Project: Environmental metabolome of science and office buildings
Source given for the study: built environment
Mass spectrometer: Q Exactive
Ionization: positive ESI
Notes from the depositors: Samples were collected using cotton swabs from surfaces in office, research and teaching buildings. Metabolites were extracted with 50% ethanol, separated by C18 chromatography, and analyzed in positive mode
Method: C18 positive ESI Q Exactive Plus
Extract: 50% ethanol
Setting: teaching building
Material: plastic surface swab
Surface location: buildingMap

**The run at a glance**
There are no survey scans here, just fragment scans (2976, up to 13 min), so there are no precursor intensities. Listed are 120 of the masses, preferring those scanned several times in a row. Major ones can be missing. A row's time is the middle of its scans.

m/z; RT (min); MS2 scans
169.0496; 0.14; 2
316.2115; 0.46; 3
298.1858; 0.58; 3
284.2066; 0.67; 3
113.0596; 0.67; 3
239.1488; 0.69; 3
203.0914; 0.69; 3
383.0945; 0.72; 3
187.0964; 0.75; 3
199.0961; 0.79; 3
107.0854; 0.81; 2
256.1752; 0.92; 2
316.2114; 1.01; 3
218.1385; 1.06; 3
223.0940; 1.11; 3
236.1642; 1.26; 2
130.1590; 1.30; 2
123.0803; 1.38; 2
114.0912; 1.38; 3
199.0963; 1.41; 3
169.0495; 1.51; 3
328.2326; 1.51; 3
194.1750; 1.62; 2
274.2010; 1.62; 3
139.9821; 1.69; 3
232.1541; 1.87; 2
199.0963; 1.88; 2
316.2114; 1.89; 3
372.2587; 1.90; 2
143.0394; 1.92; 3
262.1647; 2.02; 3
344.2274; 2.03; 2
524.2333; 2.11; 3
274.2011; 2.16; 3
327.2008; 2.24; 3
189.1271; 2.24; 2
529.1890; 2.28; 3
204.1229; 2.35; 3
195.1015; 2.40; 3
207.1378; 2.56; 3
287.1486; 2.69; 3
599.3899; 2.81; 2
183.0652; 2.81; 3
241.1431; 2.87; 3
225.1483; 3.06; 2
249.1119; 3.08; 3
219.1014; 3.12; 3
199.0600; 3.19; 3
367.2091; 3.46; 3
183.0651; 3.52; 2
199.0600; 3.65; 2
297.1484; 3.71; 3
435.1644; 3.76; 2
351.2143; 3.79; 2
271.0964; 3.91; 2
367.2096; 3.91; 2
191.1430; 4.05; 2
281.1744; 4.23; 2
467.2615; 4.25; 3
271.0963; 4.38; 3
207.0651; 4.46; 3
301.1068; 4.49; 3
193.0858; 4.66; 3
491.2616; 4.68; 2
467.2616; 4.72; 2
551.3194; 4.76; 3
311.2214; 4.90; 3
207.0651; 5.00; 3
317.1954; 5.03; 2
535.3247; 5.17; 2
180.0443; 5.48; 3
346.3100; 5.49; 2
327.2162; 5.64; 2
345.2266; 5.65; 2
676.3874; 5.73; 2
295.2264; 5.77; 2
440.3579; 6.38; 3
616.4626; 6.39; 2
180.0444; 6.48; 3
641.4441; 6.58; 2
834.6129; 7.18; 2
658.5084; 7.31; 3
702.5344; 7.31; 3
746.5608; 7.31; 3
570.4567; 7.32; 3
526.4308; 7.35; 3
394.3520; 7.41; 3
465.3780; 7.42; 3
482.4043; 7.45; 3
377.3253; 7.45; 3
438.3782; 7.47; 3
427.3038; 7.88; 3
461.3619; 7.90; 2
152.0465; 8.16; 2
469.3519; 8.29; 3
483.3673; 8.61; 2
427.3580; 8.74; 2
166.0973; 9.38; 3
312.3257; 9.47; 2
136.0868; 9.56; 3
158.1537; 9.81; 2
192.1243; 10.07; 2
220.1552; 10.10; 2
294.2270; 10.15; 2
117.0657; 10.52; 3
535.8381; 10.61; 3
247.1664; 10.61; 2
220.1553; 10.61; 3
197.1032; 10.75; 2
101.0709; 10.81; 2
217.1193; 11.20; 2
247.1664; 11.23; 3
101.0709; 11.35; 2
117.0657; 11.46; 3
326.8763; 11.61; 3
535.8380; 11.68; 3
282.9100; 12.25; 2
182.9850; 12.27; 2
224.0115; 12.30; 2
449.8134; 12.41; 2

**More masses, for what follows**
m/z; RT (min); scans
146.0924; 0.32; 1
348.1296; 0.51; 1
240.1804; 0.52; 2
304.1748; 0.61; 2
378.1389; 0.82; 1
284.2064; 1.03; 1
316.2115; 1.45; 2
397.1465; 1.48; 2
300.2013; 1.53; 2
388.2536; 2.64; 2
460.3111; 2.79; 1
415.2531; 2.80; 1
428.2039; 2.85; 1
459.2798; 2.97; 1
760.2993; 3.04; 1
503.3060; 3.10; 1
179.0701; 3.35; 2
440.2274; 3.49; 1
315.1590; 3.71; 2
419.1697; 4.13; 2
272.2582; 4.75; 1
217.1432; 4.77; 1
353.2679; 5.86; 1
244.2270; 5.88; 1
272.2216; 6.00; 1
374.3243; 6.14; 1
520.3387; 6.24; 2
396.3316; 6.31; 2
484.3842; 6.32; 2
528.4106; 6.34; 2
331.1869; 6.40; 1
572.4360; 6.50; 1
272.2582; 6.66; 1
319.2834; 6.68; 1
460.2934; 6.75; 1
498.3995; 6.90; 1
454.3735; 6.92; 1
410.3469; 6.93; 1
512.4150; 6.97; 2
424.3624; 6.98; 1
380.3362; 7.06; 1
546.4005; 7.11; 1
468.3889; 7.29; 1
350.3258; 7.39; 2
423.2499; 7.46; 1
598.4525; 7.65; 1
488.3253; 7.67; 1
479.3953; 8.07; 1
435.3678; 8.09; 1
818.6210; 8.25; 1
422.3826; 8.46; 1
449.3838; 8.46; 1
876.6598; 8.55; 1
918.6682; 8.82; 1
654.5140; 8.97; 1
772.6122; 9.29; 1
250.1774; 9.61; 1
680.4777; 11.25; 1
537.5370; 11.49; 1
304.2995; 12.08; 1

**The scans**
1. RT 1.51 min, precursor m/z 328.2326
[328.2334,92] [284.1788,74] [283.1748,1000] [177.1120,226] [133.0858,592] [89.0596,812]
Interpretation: Tentatively CCOCCOCCOCCOCCOCCOCCO (C14H30O7, [M+NH4]+). (p = 0.63). Likely class: Organooxygen compounds.
Structure candidates for C14H30O7 [M+NH4]+, most likely first:
  CCOCCOCCOCCOCCOCCOCCO 63%
  other 37%
Assigned peaks:
  89.0596: C4H9O2+
  133.0858: C6H13O3+
  177.1120: C8H17O4+
  283.1748: C12H27O7+ loss of C2H7N
  328.2334: precursor

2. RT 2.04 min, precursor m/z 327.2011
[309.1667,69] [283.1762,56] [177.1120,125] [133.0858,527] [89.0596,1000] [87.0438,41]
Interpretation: heptaethylene glycol, OCCOCCOCCOCCOCCOCCOCCO; C14H30O8, [M+H]+. No standard was run. (p = 0.95). Likely class: Organooxygen compounds.
Structure candidates for C14H30O8 [M+H]+, most likely first:
  heptaethylene glycol, OCCOCCOCCOCCOCCOCCOCCO 95%
  other 5%
Assigned peaks:
  87.0438: C4H7O2+
  89.0596: C4H9O2+
  133.0858: C6H13O3+ loss of C8H18O5
  177.1120: C8H17O4+ loss of C6H14O4

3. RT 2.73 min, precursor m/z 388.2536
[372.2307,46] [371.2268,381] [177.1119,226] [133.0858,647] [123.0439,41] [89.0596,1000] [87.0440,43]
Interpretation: Octaethylene glycol, OCCOCCOCCOCCOCCOCCOCCOCCO; C16H34O9, [M+NH4]+. No standard was run. (p = 0.91). Likely class: Organooxygen compounds.
Structure candidates for C16H34O9 [M+NH4]+, most likely first:
  Octaethylene glycol, OCCOCCOCCOCCOCCOCCOCCOCCO 91%
  other 9%
Assigned peaks:
  87.0440: C4H7O2+
  89.0596: C4H9O2+
  123.0439: C7H7O2+
  133.0858: C6H13O3+
  177.1119: C8H17O4+
  371.2268: C16H35O9+ loss of NH3

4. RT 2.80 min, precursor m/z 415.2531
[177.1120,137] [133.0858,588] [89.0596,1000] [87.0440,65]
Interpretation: [M+H]+ of C18H38O10. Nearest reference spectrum Nonaethylene glycol, OCCOCCOCCOCCOCCOCCOCCOCCOCCO; the fit is partial, so an isomer is as likely. Class: Organic oxygen compounds / Organooxygen compounds.
Assigned peaks:
  87.0440: C4H7O2+
  89.0596: C4H9O2+
  133.0858: C6H13O3+
  177.1120: C8H17O4+

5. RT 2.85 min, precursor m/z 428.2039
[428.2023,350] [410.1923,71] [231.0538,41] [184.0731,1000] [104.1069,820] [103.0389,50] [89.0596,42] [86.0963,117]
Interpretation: Probably LPC 9:1;O2, C17H34NO9P, as [M+H]+. (p = 0.77).
Assigned peaks:
  86.0963: C5H12N+
  89.0596: C4H9O2+
  103.0389: C4H7O3+
  104.1069: C5H14NO+
  184.0731: C5H15NO4P+
  410.1923: C17H33NO8P+ loss of H2O
  428.2023: precursor

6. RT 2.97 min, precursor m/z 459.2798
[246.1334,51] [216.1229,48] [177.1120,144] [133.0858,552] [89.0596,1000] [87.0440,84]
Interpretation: decaethylene glycol, OCCOCCOCCOCCOCCOCCOCCOCCOCCOCCO; C20H42O11, [M+H]+. No standard was run. (p = 0.90). Likely class: Organooxygen compounds.
Structure candidates for C20H42O11 [M+H]+, most likely first:
  decaethylene glycol, OCCOCCOCCOCCOCCOCCOCCOCCOCCOCCO 90%
  other 10%
Assigned peaks:
  87.0440: C4H7O2+
  89.0596: C4H9O2+
  133.0858: C6H13O3+
  177.1120: C8H17O4+

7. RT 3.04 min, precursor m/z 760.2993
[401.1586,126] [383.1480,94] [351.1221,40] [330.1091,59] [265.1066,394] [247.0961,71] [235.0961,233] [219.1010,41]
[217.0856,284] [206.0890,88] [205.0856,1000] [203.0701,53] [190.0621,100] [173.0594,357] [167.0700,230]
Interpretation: Eleutheroside E, C34H46O18, [M+NH4]+, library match (level 2). SMILES O1C(CO)C(O)C(O)C(O)C1Oc1c(OC)cc(C2OCC3C(c4cc(OC)c(OC5OC(CO)C(O)C(O)C5O)c(OC)c4)OCC23)cc1OC Isomers are not excluded. (Lignans, neolignans and related compounds > Lignan glycosides).
Assigned peaks:
  167.0700: C9H11O3+
  173.0594: C11H9O2+
  190.0621: C11H10O3+•
  203.0701: C12H11O3+
  205.0856: C12H13O3+
  217.0856: C13H13O3+
  219.1010: C13H15O3+
  235.0961: C13H15O4+
  247.0961: C14H15O4+
  265.1066: C14H17O5+
  351.1221: C21H19O5+
  383.1480: C22H23O6+
  401.1586: C22H25O7+

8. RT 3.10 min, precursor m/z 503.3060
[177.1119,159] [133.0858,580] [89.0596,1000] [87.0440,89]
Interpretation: Putatively undecaethylene glycol (C22H46O12, [M+H]+): OCCOCCOCCOCCOCCOCCOCCOCCOCCOCCOCCO. (Organic oxygen compounds / Organooxygen compounds).
Assigned peaks:
  87.0440: C4H7O2+
  89.0596: C4H9O2+
  133.0858: C6H13O3+
  177.1119: C8H17O4+

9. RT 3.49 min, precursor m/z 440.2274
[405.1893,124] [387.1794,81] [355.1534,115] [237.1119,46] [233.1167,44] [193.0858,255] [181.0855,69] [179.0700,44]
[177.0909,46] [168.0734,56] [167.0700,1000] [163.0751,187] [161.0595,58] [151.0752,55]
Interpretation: Tentatively 5,5'-Dimethoxysecoisolariciresinol, COc1cc(CC(CO)C(CO)Cc2cc(OC)c(O)c(OC)c2)cc(OC)c1O (C22H30O8, [M+NH4]+). (p = 0.53). Likely class: Dibenzylbutane lignans.
Structure candidates for C22H30O8 [M+NH4]+, most likely first:
  5,5'-Dimethoxysecoisolariciresinol, COc1cc(CC(CO)C(CO)Cc2cc(OC)c(O)c(OC)c2)cc(OC)c1O 53%
  other 47%
Assigned peaks:
  151.0752: C9H11O2+
  161.0595: C10H9O2+
  163.0751: C10H11O2+
  167.0700: C9H11O3+
  177.0909: C11H13O2+
  179.0700: C10H11O3+
  181.0855: C10H13O3+
  193.0858: C11H13O3+
  233.1167: C14H17O3+
  237.1119: C13H17O4+
  355.1534: C21H23O5+
  387.1794: C22H27O6+ loss of 2 H2O + NH3
  405.1893: C22H29O7+ loss of H2O + NH3

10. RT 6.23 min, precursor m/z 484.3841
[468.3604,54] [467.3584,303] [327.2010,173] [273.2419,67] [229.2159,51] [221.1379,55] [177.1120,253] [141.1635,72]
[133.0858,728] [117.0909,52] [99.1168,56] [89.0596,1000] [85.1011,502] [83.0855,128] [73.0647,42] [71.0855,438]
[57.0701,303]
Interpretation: [M+NH4]+ of C24H50O8; a weak lead is CCCCCCCCCCOCCOCCOCCOCCOCCOCCOCCO or something close to it. (p = 0.67). Likely class: Organooxygen compounds.
Assigned peaks:
  57.0701: C4H9+
  71.0855: C5H11+
  73.0647: C4H9O+
  83.0855: C6H11+
  85.1011: C6H13+
  89.0596: C4H9O2+
  99.1168: C7H15+
  117.0909: C6H13O2+
  133.0858: C6H13O3+
  141.1635: C10H21+
  177.1120: C8H17O4+
  221.1379: C10H21O5+
  229.2159: C14H29O2+
  327.2010: C14H31O8+ loss of C10H23N
  467.3584: C24H51O8+ loss of NH3

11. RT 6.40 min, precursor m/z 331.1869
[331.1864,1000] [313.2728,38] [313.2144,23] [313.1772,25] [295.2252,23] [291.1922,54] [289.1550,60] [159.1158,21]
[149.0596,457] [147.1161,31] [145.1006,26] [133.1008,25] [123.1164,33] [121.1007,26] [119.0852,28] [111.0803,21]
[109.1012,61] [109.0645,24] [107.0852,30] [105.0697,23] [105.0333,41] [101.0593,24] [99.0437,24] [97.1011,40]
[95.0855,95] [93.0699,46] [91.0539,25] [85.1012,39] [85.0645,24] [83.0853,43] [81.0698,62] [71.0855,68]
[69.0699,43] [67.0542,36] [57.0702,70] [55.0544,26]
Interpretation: Tentatively 2-(2-heptoxyethoxy)ethyl benzoate, CCCCCCCOCCOCCOC(=O)c1ccccc1 (C18H28O4, [M+Na]+). This scan alone may not settle the call. (p = 0.57).
Structure candidates for C18H28O4 [M+Na]+, most likely first:
  2-(2-heptoxyethoxy)ethyl benzoate, CCCCCCCOCCOCCOC(=O)c1ccccc1 57%
  other 43%
Assigned peaks:
  55.0544: C4H7+
  57.0702: C4H9+
  67.0542: C5H7+
  69.0699: C5H9+
  71.0855: C5H11+
  81.0698: C6H9+
  83.0853: C6H11+
  85.0645: C5H9O+
  85.1012: C6H13+
  91.0539: C7H7+
  93.0699: C7H9+
  95.0855: C7H11+
  97.1011: C7H13+
  99.0437: C5H7O2+
  101.0593: C5H9O2+
  105.0333: C7H5O+
  105.0697: C8H9+
  107.0852: C8H11+
  109.0645: C7H9O+
  109.1012: C8H13+
  111.0803: C7H11O+
  119.0852: C9H11+
  121.1007: C9H13+
  123.1164: C9H15+
  133.1008: C10H13+ loss of C8H15NaO4
  145.1006: C11H13+ loss of C7H15NaO4
  147.1161: C11H15+ loss of C7H13NaO4
  149.0596: C9H9O2+ loss of C9H19NaO2
  159.1158: C12H15+ loss of C6H13NaO4
  313.1772: C18H26NaO3+ loss of H2O
  331.1864: precursor

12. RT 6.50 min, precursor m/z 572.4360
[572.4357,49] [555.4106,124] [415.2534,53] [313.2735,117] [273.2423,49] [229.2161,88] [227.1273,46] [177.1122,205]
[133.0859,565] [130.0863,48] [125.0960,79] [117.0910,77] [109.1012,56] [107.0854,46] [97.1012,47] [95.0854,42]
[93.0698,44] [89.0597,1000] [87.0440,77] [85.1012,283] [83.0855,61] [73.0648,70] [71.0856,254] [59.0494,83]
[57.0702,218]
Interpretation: [M+NH4]+ of C28H58O10; a weak lead is CCCCCCCCCCOCCOCCOCCOCCOCCOCCOCCOCCOCCO or something close to it. (p = 0.52). Likely class: Organooxygen compounds.
Assigned peaks:
  57.0702: C4H9+
  59.0494: C3H7O+
  71.0856: C5H11+
  73.0648: C4H9O+
  83.0855: C6H11+
  85.1012: C6H13+
  87.0440: C4H7O2+
  89.0597: C4H9O2+
  93.0698: C7H9+
  95.0854: C7H11+
  97.1012: C7H13+
  107.0854: C8H11+
  109.1012: C8H13+
  117.0910: C6H13O2+
  133.0859: C6H13O3+
  177.1122: C8H17O4+
  227.1273: C12H19O4+
  229.2161: C14H29O2+
  273.2423: C16H33O3+
  313.2735: C19H37O3+
  415.2534: C18H39O10+ loss of C10H23N
  555.4106: C28H59O10+ loss of NH3
  572.4357: precursor

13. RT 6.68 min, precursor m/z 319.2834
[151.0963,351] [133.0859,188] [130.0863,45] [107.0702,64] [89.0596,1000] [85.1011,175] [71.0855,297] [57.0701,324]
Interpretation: Putatively Triethylene Glycol Monododecyl Ether (C18H38O4, [M+H]+): C(CCCCCCCCCC)COCCOCCOCCO Branching and double-bond position are not determined by this spectrum.
Assigned peaks:
  57.0701: C4H9+
  71.0855: C5H11+
  85.1011: C6H13+
  107.0702: C4H11O3+
  151.0963: C6H15O4+ loss of C12H24

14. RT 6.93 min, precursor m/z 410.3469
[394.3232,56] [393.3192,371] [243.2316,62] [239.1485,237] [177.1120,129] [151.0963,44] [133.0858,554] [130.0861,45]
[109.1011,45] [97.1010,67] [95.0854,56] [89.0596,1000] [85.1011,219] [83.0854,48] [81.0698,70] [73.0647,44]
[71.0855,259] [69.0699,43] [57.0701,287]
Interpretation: [M+NH4]+ of C21H44O6; a weak lead is 2-[2-[2-[2-(2-undecoxyethoxy)ethoxy]ethoxy]ethoxy]ethanol, CCCCCCCCCCCOCCOCCOCCOCCOCCO or something close to it. (p = 0.55). Likely class: Organooxygen compounds.
Assigned peaks:
  57.0701: C4H9+
  69.0699: C5H9+
  71.0855: C5H11+
  73.0647: C4H9O+
  81.0698: C6H9+
  83.0854: C6H11+
  85.1011: C6H13+
  95.0854: C7H11+
  97.1010: C7H13+
  109.1011: C8H13+
  151.0963: C6H15O4+
  239.1485: C10H23O6+ loss of C11H25N

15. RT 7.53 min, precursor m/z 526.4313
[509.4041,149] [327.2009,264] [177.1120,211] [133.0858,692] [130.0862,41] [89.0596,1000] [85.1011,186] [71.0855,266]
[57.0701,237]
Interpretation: [M+NH4]+ of C27H56O8; a weak lead is CCCCCCCCCCCCCOCCOCCOCCOCCOCCOCCOCCO or something close to it. (p = 0.69).
Assigned peaks:
  57.0701: C4H9+
  71.0855: C5H11+
  85.1011: C6H13+
  327.2009: C14H31O8+ loss of C13H29N
  509.4041: C27H57O8+ loss of NH3

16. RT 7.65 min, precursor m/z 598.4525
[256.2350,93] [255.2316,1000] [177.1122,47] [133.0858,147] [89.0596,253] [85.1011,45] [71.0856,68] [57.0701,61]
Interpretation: [M+NH4]+ of C30H60O10; probably CCCCCCCCCCCCCC(=O)OCCOCCOCCOCCOCCOCCOCCOCCO or a near isomer. (p = 0.73). Likely class: Fatty Acyls.
Assigned peaks:
  57.0701: C4H9+
  71.0856: C5H11+
  85.1011: C6H13+
  89.0596: C4H9O2+
  133.0858: C6H13O3+
  177.1122: C8H17O4+
  255.2316: C16H31O2+

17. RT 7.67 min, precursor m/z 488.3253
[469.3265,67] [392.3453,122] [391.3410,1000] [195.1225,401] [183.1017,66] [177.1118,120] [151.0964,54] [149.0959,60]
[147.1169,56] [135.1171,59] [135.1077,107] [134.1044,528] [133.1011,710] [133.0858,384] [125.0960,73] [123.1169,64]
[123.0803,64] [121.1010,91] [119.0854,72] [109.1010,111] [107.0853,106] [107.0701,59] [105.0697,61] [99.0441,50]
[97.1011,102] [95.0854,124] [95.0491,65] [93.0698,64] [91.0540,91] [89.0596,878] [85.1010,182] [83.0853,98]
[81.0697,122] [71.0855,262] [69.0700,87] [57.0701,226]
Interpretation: [M+NH4]+ of C22H46O8S; a weak lead is CCCCCCCCCCCCCCOCCOCCOCCOCCOS(=O)(=O)O or something close to it. (p = 0.56).
Assigned peaks:
  57.0701: C4H9+
  69.0700: C5H9+
  71.0855: C5H11+
  81.0697: C6H9+
  83.0853: C6H11+
  85.1010: C6H13+
  89.0596: C4H9O2+
  91.0540: C7H7+
  93.0698: C7H9+
  95.0491: C6H7O+
  95.0854: C7H11+
  97.1011: C7H13+
  99.0441: C5H7O2+
  105.0697: C8H9+
  107.0701: C4H11O3+
  107.0853: C8H11+
  109.1010: C8H13+
  119.0854: C9H11+
  121.1010: C9H13+
  123.0803: C8H11O+
  123.1169: C9H15+
  133.0858: C6H13O3+
  133.1011: C10H13+
  135.1171: C10H15+
  147.1169: C11H15+
  149.0959: C10H13O+
  151.0964: C6H15O4+
  177.1118: C8H17O4+
  183.1017: C10H15O3+
  195.1225: C8H19O5+
  391.3410: C22H47O5+ loss of H3NO3S

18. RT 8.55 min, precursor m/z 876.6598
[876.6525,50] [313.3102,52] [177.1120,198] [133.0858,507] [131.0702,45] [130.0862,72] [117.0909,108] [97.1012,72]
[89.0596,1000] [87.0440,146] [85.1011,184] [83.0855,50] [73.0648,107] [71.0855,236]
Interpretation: [M+NH4]+ of C44H90O15; a weak lead is CCCCCCCCCCCCCCCCOCCOCCOCCOCCOCCOCCOCCOCCOCCOCCOCCOCCOCCOCCO or something close to it. (p = 0.52). Likely class: Organooxygen compounds.
Structure candidates for C44H90O15 [M+NH4]+, most likely first:
  CCCCCCCCCCCCCCCCOCCOCCOCCOCCOCCOCCOCCOCCOCCOCCOCCOCCOCCOCCO 43%
  other 57%
Assigned peaks:
  71.0855: C5H11+
  73.0648: C4H9O+
  83.0855: C6H11+
  85.1011: C6H13+
  87.0440: C4H7O2+
  89.0596: C4H9O2+
  97.1012: C7H13+
  117.0909: C6H13O2+
  131.0702: C6H11O3+
  133.0858: C6H13O3+
  177.1120: C8H17O4+
  313.3102: C20H41O2+
  876.6525: precursor

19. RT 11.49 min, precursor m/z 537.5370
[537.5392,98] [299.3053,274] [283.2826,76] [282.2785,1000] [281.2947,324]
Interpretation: [M+H]+ of C34H68N2O2; a weak lead is N-[2-(hexadecanoylamino)ethyl]hexadecanamide, CCCCCCCCCCCCCCCC(=O)NCCNC(=O)CCCCCCCCCCCCCCC or something close to it. (p = 0.68). Likely class: Fatty Acyls.
Assigned peaks:
  281.2947: C18H37N2+
  282.2785: C18H36NO+
  299.3053: C18H39N2O+
  537.5392: precursor

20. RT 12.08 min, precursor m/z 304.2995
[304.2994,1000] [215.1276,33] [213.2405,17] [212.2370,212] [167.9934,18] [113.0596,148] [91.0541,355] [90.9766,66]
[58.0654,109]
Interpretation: [M]+ of C21H38N; a weak lead is Benzododecinium, CCCCCCCCCCCC[N+](C)(C)Cc1ccccc1 or something close to it. (p = 0.70). Likely class: Benzene and substituted derivatives.
Assigned peaks:
  58.0654: C3H8N+
  91.0541: C7H7+
  212.2370: C14H30N+ loss of C7H8
  304.2994: precursor

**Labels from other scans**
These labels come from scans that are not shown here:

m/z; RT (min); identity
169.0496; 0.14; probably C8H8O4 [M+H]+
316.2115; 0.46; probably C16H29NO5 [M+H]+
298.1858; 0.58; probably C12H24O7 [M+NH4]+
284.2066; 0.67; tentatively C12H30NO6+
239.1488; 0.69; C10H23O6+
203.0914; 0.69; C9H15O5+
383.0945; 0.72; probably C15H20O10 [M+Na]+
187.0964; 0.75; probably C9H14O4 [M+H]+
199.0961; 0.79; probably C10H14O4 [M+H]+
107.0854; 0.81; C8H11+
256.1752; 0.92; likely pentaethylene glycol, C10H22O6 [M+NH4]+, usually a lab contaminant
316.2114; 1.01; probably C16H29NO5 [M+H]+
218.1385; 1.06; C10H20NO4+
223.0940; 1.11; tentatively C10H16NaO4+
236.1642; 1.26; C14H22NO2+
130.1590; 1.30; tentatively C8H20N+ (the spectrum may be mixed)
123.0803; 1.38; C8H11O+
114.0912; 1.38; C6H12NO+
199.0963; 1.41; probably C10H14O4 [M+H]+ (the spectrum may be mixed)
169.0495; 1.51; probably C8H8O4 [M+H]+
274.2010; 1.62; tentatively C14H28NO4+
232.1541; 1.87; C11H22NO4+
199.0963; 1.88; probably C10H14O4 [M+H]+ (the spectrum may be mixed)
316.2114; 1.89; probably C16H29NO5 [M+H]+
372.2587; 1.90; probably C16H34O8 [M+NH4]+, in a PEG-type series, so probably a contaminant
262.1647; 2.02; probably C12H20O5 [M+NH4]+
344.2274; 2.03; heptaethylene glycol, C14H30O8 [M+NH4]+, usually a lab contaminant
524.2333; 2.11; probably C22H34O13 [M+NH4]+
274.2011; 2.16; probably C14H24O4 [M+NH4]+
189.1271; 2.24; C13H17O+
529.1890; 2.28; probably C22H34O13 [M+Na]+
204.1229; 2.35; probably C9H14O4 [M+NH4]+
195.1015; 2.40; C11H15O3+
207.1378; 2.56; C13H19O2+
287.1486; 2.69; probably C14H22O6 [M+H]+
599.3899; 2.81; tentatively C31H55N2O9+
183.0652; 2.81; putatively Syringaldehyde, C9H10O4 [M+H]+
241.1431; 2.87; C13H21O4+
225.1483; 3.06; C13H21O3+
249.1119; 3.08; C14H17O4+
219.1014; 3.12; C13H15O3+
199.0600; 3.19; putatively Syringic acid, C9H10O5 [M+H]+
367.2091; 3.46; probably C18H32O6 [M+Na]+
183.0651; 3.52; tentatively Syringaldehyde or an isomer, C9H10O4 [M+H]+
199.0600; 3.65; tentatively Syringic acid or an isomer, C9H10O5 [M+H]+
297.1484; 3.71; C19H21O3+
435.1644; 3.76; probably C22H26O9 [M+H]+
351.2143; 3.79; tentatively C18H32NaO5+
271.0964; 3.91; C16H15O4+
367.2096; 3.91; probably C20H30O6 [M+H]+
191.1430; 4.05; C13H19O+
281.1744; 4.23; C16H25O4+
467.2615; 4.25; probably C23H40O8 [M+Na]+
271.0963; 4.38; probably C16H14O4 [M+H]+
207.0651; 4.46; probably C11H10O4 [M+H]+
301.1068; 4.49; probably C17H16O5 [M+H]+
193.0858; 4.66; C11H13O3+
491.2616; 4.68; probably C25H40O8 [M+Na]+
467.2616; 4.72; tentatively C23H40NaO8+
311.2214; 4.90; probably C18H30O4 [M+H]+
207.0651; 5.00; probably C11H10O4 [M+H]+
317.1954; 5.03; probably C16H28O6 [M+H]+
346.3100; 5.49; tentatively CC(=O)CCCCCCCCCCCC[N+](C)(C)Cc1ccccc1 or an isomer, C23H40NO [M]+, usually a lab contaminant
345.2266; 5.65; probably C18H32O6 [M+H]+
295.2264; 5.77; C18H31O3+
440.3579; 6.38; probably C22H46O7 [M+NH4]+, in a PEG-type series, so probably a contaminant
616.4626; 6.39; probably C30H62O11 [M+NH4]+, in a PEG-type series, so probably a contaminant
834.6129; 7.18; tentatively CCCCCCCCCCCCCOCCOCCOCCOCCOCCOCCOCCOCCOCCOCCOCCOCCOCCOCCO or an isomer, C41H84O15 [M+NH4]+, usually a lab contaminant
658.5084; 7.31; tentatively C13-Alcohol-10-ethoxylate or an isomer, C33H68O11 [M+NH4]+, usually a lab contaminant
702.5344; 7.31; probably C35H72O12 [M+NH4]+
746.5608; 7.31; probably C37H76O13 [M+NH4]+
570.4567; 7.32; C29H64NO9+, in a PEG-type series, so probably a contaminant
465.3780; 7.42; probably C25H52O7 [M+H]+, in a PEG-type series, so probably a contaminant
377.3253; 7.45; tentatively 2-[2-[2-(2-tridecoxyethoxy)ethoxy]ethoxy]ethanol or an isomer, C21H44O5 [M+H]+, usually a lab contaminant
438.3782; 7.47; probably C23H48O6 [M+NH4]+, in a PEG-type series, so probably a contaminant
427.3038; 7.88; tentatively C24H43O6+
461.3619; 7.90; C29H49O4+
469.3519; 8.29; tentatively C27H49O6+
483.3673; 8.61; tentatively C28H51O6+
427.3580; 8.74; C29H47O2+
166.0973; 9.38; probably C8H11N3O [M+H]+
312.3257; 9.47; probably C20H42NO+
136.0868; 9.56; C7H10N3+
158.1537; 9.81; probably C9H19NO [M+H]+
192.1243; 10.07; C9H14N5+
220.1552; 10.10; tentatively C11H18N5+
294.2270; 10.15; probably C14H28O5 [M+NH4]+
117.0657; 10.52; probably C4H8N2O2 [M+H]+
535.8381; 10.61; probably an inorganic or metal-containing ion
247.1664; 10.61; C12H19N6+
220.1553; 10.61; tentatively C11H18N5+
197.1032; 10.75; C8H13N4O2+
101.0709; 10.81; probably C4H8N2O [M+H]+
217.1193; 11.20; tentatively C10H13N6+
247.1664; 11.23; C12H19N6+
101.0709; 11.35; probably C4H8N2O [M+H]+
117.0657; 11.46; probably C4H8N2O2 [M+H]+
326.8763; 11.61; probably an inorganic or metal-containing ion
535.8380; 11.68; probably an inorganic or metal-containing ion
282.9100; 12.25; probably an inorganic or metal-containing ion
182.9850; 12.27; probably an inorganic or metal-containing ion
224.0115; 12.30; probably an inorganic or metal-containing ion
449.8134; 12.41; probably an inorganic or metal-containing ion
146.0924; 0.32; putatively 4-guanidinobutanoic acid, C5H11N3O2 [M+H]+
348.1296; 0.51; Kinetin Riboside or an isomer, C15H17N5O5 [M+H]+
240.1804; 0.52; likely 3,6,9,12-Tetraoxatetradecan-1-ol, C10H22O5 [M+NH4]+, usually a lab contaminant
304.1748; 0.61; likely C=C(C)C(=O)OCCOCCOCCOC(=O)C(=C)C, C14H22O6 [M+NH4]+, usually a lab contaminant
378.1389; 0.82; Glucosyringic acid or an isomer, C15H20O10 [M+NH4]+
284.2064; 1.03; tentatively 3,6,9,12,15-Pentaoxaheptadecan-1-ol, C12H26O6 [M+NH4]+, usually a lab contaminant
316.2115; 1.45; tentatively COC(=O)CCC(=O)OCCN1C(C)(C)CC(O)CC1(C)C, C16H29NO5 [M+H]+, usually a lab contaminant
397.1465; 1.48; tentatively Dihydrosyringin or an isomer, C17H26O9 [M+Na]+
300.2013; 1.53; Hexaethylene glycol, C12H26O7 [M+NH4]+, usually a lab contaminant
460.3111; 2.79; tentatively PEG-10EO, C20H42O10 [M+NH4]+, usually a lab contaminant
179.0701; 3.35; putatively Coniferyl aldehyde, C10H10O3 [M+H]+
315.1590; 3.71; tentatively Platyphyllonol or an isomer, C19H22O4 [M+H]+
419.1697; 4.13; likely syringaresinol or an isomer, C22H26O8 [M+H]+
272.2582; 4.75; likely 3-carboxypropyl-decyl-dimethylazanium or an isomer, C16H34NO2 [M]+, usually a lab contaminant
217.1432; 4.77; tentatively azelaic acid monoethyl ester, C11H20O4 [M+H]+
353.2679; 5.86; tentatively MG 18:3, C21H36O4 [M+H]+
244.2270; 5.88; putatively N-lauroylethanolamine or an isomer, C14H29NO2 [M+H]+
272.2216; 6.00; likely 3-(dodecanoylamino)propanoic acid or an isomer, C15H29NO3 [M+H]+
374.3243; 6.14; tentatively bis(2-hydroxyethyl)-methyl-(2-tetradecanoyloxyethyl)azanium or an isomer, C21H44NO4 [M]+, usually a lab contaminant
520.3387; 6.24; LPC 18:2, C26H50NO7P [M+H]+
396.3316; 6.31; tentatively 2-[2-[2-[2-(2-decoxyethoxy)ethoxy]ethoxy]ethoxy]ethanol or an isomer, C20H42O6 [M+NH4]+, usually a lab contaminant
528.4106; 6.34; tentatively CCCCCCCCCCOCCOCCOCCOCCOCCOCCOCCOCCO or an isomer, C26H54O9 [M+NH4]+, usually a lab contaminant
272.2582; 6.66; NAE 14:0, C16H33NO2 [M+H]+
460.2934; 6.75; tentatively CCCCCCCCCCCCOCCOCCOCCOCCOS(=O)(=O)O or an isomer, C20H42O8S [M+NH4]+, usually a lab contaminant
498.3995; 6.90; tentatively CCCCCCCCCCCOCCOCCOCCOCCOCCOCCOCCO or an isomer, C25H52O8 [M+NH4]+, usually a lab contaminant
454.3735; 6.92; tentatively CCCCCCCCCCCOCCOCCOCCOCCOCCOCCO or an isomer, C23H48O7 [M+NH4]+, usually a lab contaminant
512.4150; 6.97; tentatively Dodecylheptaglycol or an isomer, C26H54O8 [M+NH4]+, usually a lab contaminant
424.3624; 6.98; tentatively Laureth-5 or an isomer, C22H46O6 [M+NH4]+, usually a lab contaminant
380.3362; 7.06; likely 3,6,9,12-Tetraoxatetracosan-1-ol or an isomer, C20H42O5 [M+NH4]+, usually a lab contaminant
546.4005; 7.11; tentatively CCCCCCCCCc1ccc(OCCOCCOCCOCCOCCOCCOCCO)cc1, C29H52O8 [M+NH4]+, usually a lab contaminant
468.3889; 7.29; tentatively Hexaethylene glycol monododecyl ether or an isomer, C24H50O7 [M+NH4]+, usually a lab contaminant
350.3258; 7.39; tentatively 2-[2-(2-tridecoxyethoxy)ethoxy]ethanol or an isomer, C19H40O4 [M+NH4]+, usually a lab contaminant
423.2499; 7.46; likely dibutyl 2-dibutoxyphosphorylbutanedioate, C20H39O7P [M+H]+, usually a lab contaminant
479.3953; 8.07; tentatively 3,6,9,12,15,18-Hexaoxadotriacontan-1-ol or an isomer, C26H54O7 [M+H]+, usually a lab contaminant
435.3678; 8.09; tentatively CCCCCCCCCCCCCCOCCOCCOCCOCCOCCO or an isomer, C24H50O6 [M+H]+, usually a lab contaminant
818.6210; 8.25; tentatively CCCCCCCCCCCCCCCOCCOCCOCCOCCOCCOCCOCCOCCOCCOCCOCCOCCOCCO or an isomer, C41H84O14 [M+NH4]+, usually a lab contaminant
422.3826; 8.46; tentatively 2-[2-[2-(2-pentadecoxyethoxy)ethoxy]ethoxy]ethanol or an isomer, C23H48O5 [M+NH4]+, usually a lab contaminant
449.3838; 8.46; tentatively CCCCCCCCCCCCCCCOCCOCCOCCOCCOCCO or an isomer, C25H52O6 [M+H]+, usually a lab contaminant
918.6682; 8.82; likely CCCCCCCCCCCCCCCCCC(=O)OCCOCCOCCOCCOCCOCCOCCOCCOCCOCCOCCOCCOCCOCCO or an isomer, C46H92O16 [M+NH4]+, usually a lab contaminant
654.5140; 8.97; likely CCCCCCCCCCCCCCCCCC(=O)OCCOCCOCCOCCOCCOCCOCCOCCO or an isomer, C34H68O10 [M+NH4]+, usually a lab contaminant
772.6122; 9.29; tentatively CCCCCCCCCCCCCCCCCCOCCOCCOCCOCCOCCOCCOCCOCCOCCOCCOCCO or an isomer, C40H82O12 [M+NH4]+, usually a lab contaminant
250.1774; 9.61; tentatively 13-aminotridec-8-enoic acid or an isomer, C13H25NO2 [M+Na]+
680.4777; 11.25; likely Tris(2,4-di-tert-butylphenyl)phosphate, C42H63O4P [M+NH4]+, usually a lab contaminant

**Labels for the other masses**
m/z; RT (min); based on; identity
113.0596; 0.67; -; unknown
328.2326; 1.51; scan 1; tentatively CCOCCOCCOCCOCCOCCOCCO, C14H30O7 [M+NH4]+, usually a lab contaminant
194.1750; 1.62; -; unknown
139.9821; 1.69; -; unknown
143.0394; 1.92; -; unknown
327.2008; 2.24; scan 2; heptaethylene glycol, C14H30O8 [M+H]+, usually a lab contaminant
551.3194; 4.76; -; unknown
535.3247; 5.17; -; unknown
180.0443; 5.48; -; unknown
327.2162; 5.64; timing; probably [M+H-H2O]+ of the molecule that gives 345.2266 (C18H32O6)
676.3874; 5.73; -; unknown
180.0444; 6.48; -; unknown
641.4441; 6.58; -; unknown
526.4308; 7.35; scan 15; tentatively CCCCCCCCCCCCCOCCOCCOCCOCCOCCOCCOCCO or an isomer, C27H56O8 [M+NH4]+, usually a lab contaminant
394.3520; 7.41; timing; probably [M+NH4]+ of the molecule that gives 377.3253 (C21H44O5), usually a lab contaminant
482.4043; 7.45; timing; probably [M+NH4]+ of the molecule that gives 465.3780 (C25H52O7), in a PEG-type series, so probably a contaminant
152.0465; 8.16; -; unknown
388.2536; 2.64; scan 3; Octaethylene glycol, C16H34O9 [M+NH4]+, usually a lab contaminant
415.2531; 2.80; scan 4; tentatively Nonaethylene glycol or an isomer, C18H38O10 [M+H]+, usually a lab contaminant
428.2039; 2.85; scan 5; likely LPC 9:1;O2, C17H34NO9P [M+H]+
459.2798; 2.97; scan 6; decaethylene glycol, C20H42O11 [M+H]+, usually a lab contaminant
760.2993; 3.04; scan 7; putatively Eleutheroside E or an isomer, C34H46O18 [M+NH4]+
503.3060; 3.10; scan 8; putatively undecaethylene glycol, C22H46O12 [M+H]+, usually a lab contaminant
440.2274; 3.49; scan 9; tentatively 5,5'-Dimethoxysecoisolariciresinol, C22H30O8 [M+NH4]+
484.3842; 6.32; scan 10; tentatively CCCCCCCCCCOCCOCCOCCOCCOCCOCCOCCO or an isomer, C24H50O8 [M+NH4]+, usually a lab contaminant
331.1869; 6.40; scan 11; tentatively 2-(2-heptoxyethoxy)ethyl benzoate, C18H28O4 [M+Na]+, usually a lab contaminant
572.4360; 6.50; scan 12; tentatively CCCCCCCCCCOCCOCCOCCOCCOCCOCCOCCOCCOCCO or an isomer, C28H58O10 [M+NH4]+, usually a lab contaminant
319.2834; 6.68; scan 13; putatively Triethylene Glycol Monododecyl Ether or an isomer, C18H38O4 [M+H]+, usually a lab contaminant
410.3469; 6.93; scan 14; tentatively 2-[2-[2-[2-(2-undecoxyethoxy)ethoxy]ethoxy]ethoxy]ethanol or an isomer, C21H44O6 [M+NH4]+, usually a lab contaminant
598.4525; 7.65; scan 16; likely CCCCCCCCCCCCCC(=O)OCCOCCOCCOCCOCCOCCOCCOCCO or an isomer, C30H60O10 [M+NH4]+, usually a lab contaminant
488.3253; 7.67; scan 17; tentatively CCCCCCCCCCCCCCOCCOCCOCCOCCOS(=O)(=O)O or an isomer, C22H46O8S [M+NH4]+, usually a lab contaminant
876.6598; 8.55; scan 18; tentatively CCCCCCCCCCCCCCCCOCCOCCOCCOCCOCCOCCOCCOCCOCCOCCOCCOCCOCCOCCO or an isomer, C44H90O15 [M+NH4]+, usually a lab contaminant
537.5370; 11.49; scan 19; tentatively N-[2-(hexadecanoylamino)ethyl]hexadecanamide or an isomer, C34H68N2O2 [M+H]+, usually a lab contaminant
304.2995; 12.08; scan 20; tentatively Benzododecinium or an isomer, C21H38N [M]+, usually a lab contaminant

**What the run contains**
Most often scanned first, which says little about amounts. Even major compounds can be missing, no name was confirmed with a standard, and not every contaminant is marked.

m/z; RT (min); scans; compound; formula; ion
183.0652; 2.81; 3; putatively Syringaldehyde; C9H10O4; [M+H]+
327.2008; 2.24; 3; heptaethylene glycol, usually a lab contaminant; C14H30O8; [M+H]+
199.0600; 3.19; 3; putatively Syringic acid; C9H10O5; [M+H]+
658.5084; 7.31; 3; tentatively C13-Alcohol-10-ethoxylate or an isomer, usually a lab contaminant; C33H68O11; [M+NH4]+
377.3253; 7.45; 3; tentatively 2-[2-[2-(2-tridecoxyethoxy)ethoxy]ethoxy]ethanol or an isomer, usually a lab contaminant; C21H44O5; [M+H]+
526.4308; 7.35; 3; tentatively CCCCCCCCCCCCCOCCOCCOCCOCCOCCOCCOCCO or an isomer, usually a lab contaminant; C27H56O8; [M+NH4]+
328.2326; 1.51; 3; tentatively CCOCCOCCOCCOCCOCCOCCO, usually a lab contaminant; C14H30O7; [M+NH4]+
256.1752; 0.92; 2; likely pentaethylene glycol, usually a lab contaminant; C10H22O6; [M+NH4]+
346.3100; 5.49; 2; tentatively CC(=O)CCCCCCCCCCCC[N+](C)(C)Cc1ccccc1 or an isomer, usually a lab contaminant; C23H40NO; [M]+
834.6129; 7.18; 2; tentatively CCCCCCCCCCCCCOCCOCCOCCOCCOCCOCCOCCOCCOCCOCCOCCOCCOCCOCCO or an isomer, usually a lab contaminant; C41H84O15; [M+NH4]+
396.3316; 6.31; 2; tentatively 2-[2-[2-[2-(2-decoxyethoxy)ethoxy]ethoxy]ethoxy]ethanol or an isomer, usually a lab contaminant; C20H42O6; [M+NH4]+
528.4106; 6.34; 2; tentatively CCCCCCCCCCOCCOCCOCCOCCOCCOCCOCCOCCO or an isomer, usually a lab contaminant; C26H54O9; [M+NH4]+
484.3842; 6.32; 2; tentatively CCCCCCCCCCOCCOCCOCCOCCOCCOCCOCCO or an isomer, usually a lab contaminant; C24H50O8; [M+NH4]+
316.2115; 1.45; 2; tentatively COC(=O)CCC(=O)OCCN1C(C)(C)CC(O)CC1(C)C, usually a lab contaminant; C16H29NO5; [M+H]+
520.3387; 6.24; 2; LPC 18:2; C26H50NO7P; [M+H]+
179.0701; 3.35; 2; putatively Coniferyl aldehyde; C10H10O3; [M+H]+
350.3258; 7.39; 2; tentatively 2-[2-(2-tridecoxyethoxy)ethoxy]ethanol or an isomer, usually a lab contaminant; C19H40O4; [M+NH4]+
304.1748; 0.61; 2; likely C=C(C)C(=O)OCCOCCOCCOC(=O)C(=C)C, usually a lab contaminant; C14H22O6; [M+NH4]+
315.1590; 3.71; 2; tentatively Platyphyllonol or an isomer; C19H22O4; [M+H]+
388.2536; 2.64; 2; Octaethylene glycol, usually a lab contaminant; C16H34O9; [M+NH4]+
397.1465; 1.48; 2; tentatively Dihydrosyringin or an isomer; C17H26O9; [M+Na]+
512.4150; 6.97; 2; tentatively Dodecylheptaglycol or an isomer, usually a lab contaminant; C26H54O8; [M+NH4]+
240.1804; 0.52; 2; likely 3,6,9,12-Tetraoxatetradecan-1-ol, usually a lab contaminant; C10H22O5; [M+NH4]+
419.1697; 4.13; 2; likely syringaresinol or an isomer; C22H26O8; [M+H]+
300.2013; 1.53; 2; Hexaethylene glycol, usually a lab contaminant; C12H26O7; [M+NH4]+
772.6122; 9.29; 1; tentatively CCCCCCCCCCCCCCCCCCOCCOCCOCCOCCOCCOCCOCCOCCOCCOCCOCCO or an isomer, usually a lab contaminant; C40H82O12; [M+NH4]+
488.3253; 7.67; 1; tentatively CCCCCCCCCCCCCCOCCOCCOCCOCCOS(=O)(=O)O or an isomer, usually a lab contaminant; C22H46O8S; [M+NH4]+
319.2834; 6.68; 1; putatively Triethylene Glycol Monododecyl Ether or an isomer, usually a lab contaminant; C18H38O4; [M+H]+
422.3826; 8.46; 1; tentatively 2-[2-[2-(2-pentadecoxyethoxy)ethoxy]ethoxy]ethanol or an isomer, usually a lab contaminant; C23H48O5; [M+NH4]+
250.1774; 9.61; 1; tentatively 13-aminotridec-8-enoic acid or an isomer; C13H25NO2; [M+Na]+
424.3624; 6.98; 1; tentatively Laureth-5 or an isomer, usually a lab contaminant; C22H46O6; [M+NH4]+
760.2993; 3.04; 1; putatively Eleutheroside E or an isomer; C34H46O18; [M+NH4]+
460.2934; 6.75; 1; tentatively CCCCCCCCCCCCOCCOCCOCCOCCOS(=O)(=O)O or an isomer, usually a lab contaminant; C20H42O8S; [M+NH4]+
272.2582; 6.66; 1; NAE 14:0; C16H33NO2; [M+H]+
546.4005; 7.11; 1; tentatively CCCCCCCCCc1ccc(OCCOCCOCCOCCOCCOCCOCCO)cc1, usually a lab contaminant; C29H52O8; [M+NH4]+
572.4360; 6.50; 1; tentatively CCCCCCCCCCOCCOCCOCCOCCOCCOCCOCCOCCOCCO or an isomer, usually a lab contaminant; C28H58O10; [M+NH4]+
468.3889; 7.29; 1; tentatively Hexaethylene glycol monododecyl ether or an isomer, usually a lab contaminant; C24H50O7; [M+NH4]+
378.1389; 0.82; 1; Glucosyringic acid or an isomer; C15H20O10; [M+NH4]+
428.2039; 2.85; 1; likely LPC 9:1;O2; C17H34NO9P; [M+H]+
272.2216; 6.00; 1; likely 3-(dodecanoylamino)propanoic acid or an isomer; C15H29NO3; [M+H]+
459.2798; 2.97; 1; decaethylene glycol, usually a lab contaminant; C20H42O11; [M+H]+
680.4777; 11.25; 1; likely Tris(2,4-di-tert-butylphenyl)phosphate, usually a lab contaminant; C42H63O4P; [M+NH4]+
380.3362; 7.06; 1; likely 3,6,9,12-Tetraoxatetracosan-1-ol or an isomer, usually a lab contaminant; C20H42O5; [M+NH4]+
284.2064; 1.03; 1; tentatively 3,6,9,12,15-Pentaoxaheptadecan-1-ol, usually a lab contaminant; C12H26O6; [M+NH4]+
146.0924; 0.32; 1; putatively 4-guanidinobutanoic acid; C5H11N3O2; [M+H]+
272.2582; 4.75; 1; likely 3-carboxypropyl-decyl-dimethylazanium or an isomer, usually a lab contaminant; C16H34NO2; [M]+
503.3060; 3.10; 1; putatively undecaethylene glycol, usually a lab contaminant; C22H46O12; [M+H]+
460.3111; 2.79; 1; tentatively PEG-10EO, usually a lab contaminant; C20H42O10; [M+NH4]+
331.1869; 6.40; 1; tentatively 2-(2-heptoxyethoxy)ethyl benzoate, usually a lab contaminant; C18H28O4; [M+Na]+
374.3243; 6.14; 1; tentatively bis(2-hydroxyethyl)-methyl-(2-tetradecanoyloxyethyl)azanium or an isomer, usually a lab contaminant; C21H44NO4; [M]+
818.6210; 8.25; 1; tentatively CCCCCCCCCCCCCCCOCCOCCOCCOCCOCCOCCOCCOCCOCCOCCOCCOCCOCCO or an isomer, usually a lab contaminant; C41H84O14; [M+NH4]+
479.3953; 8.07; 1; tentatively 3,6,9,12,15,18-Hexaoxadotriacontan-1-ol or an isomer, usually a lab contaminant; C26H54O7; [M+H]+
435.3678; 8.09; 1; tentatively CCCCCCCCCCCCCCOCCOCCOCCOCCOCCO or an isomer, usually a lab contaminant; C24H50O6; [M+H]+
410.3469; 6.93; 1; tentatively 2-[2-[2-[2-(2-undecoxyethoxy)ethoxy]ethoxy]ethoxy]ethanol or an isomer, usually a lab contaminant; C21H44O6; [M+NH4]+
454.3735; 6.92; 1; tentatively CCCCCCCCCCCOCCOCCOCCOCCOCCOCCO or an isomer, usually a lab contaminant; C23H48O7; [M+NH4]+
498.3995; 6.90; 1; tentatively CCCCCCCCCCCOCCOCCOCCOCCOCCOCCOCCO or an isomer, usually a lab contaminant; C25H52O8; [M+NH4]+
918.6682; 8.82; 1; likely CCCCCCCCCCCCCCCCCC(=O)OCCOCCOCCOCCOCCOCCOCCOCCOCCOCCOCCOCCOCCOCCO or an isomer, usually a lab contaminant; C46H92O16; [M+NH4]+
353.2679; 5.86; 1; tentatively MG 18:3; C21H36O4; [M+H]+
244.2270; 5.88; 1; putatively N-lauroylethanolamine or an isomer; C14H29NO2; [M+H]+
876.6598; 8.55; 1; tentatively CCCCCCCCCCCCCCCCOCCOCCOCCOCCOCCOCCOCCOCCOCCOCCOCCOCCOCCOCCO or an isomer, usually a lab contaminant; C44H90O15; [M+NH4]+
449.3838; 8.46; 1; tentatively CCCCCCCCCCCCCCCOCCOCCOCCOCCOCCO or an isomer, usually a lab contaminant; C25H52O6; [M+H]+
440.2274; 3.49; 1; tentatively 5,5'-Dimethoxysecoisolariciresinol; C22H30O8; [M+NH4]+
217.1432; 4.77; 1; tentatively azelaic acid monoethyl ester; C11H20O4; [M+H]+
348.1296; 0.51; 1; Kinetin Riboside or an isomer; C15H17N5O5; [M+H]+
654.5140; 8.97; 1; likely CCCCCCCCCCCCCCCCCC(=O)OCCOCCOCCOCCOCCOCCOCCOCCO or an isomer, usually a lab contaminant; C34H68O10; [M+NH4]+
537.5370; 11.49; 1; tentatively N-[2-(hexadecanoylamino)ethyl]hexadecanamide or an isomer, usually a lab contaminant; C34H68N2O2; [M+H]+
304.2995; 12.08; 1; tentatively Benzododecinium or an isomer, usually a lab contaminant; C21H38N; [M]+
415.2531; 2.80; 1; tentatively Nonaethylene glycol or an isomer, usually a lab contaminant; C18H38O10; [M+H]+
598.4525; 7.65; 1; likely CCCCCCCCCCCCCC(=O)OCCOCCOCCOCCOCCOCCOCCOCCO or an isomer, usually a lab contaminant; C30H60O10; [M+NH4]+
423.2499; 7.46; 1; likely dibutyl 2-dibutoxyphosphorylbutanedioate, usually a lab contaminant; C20H39O7P; [M+H]+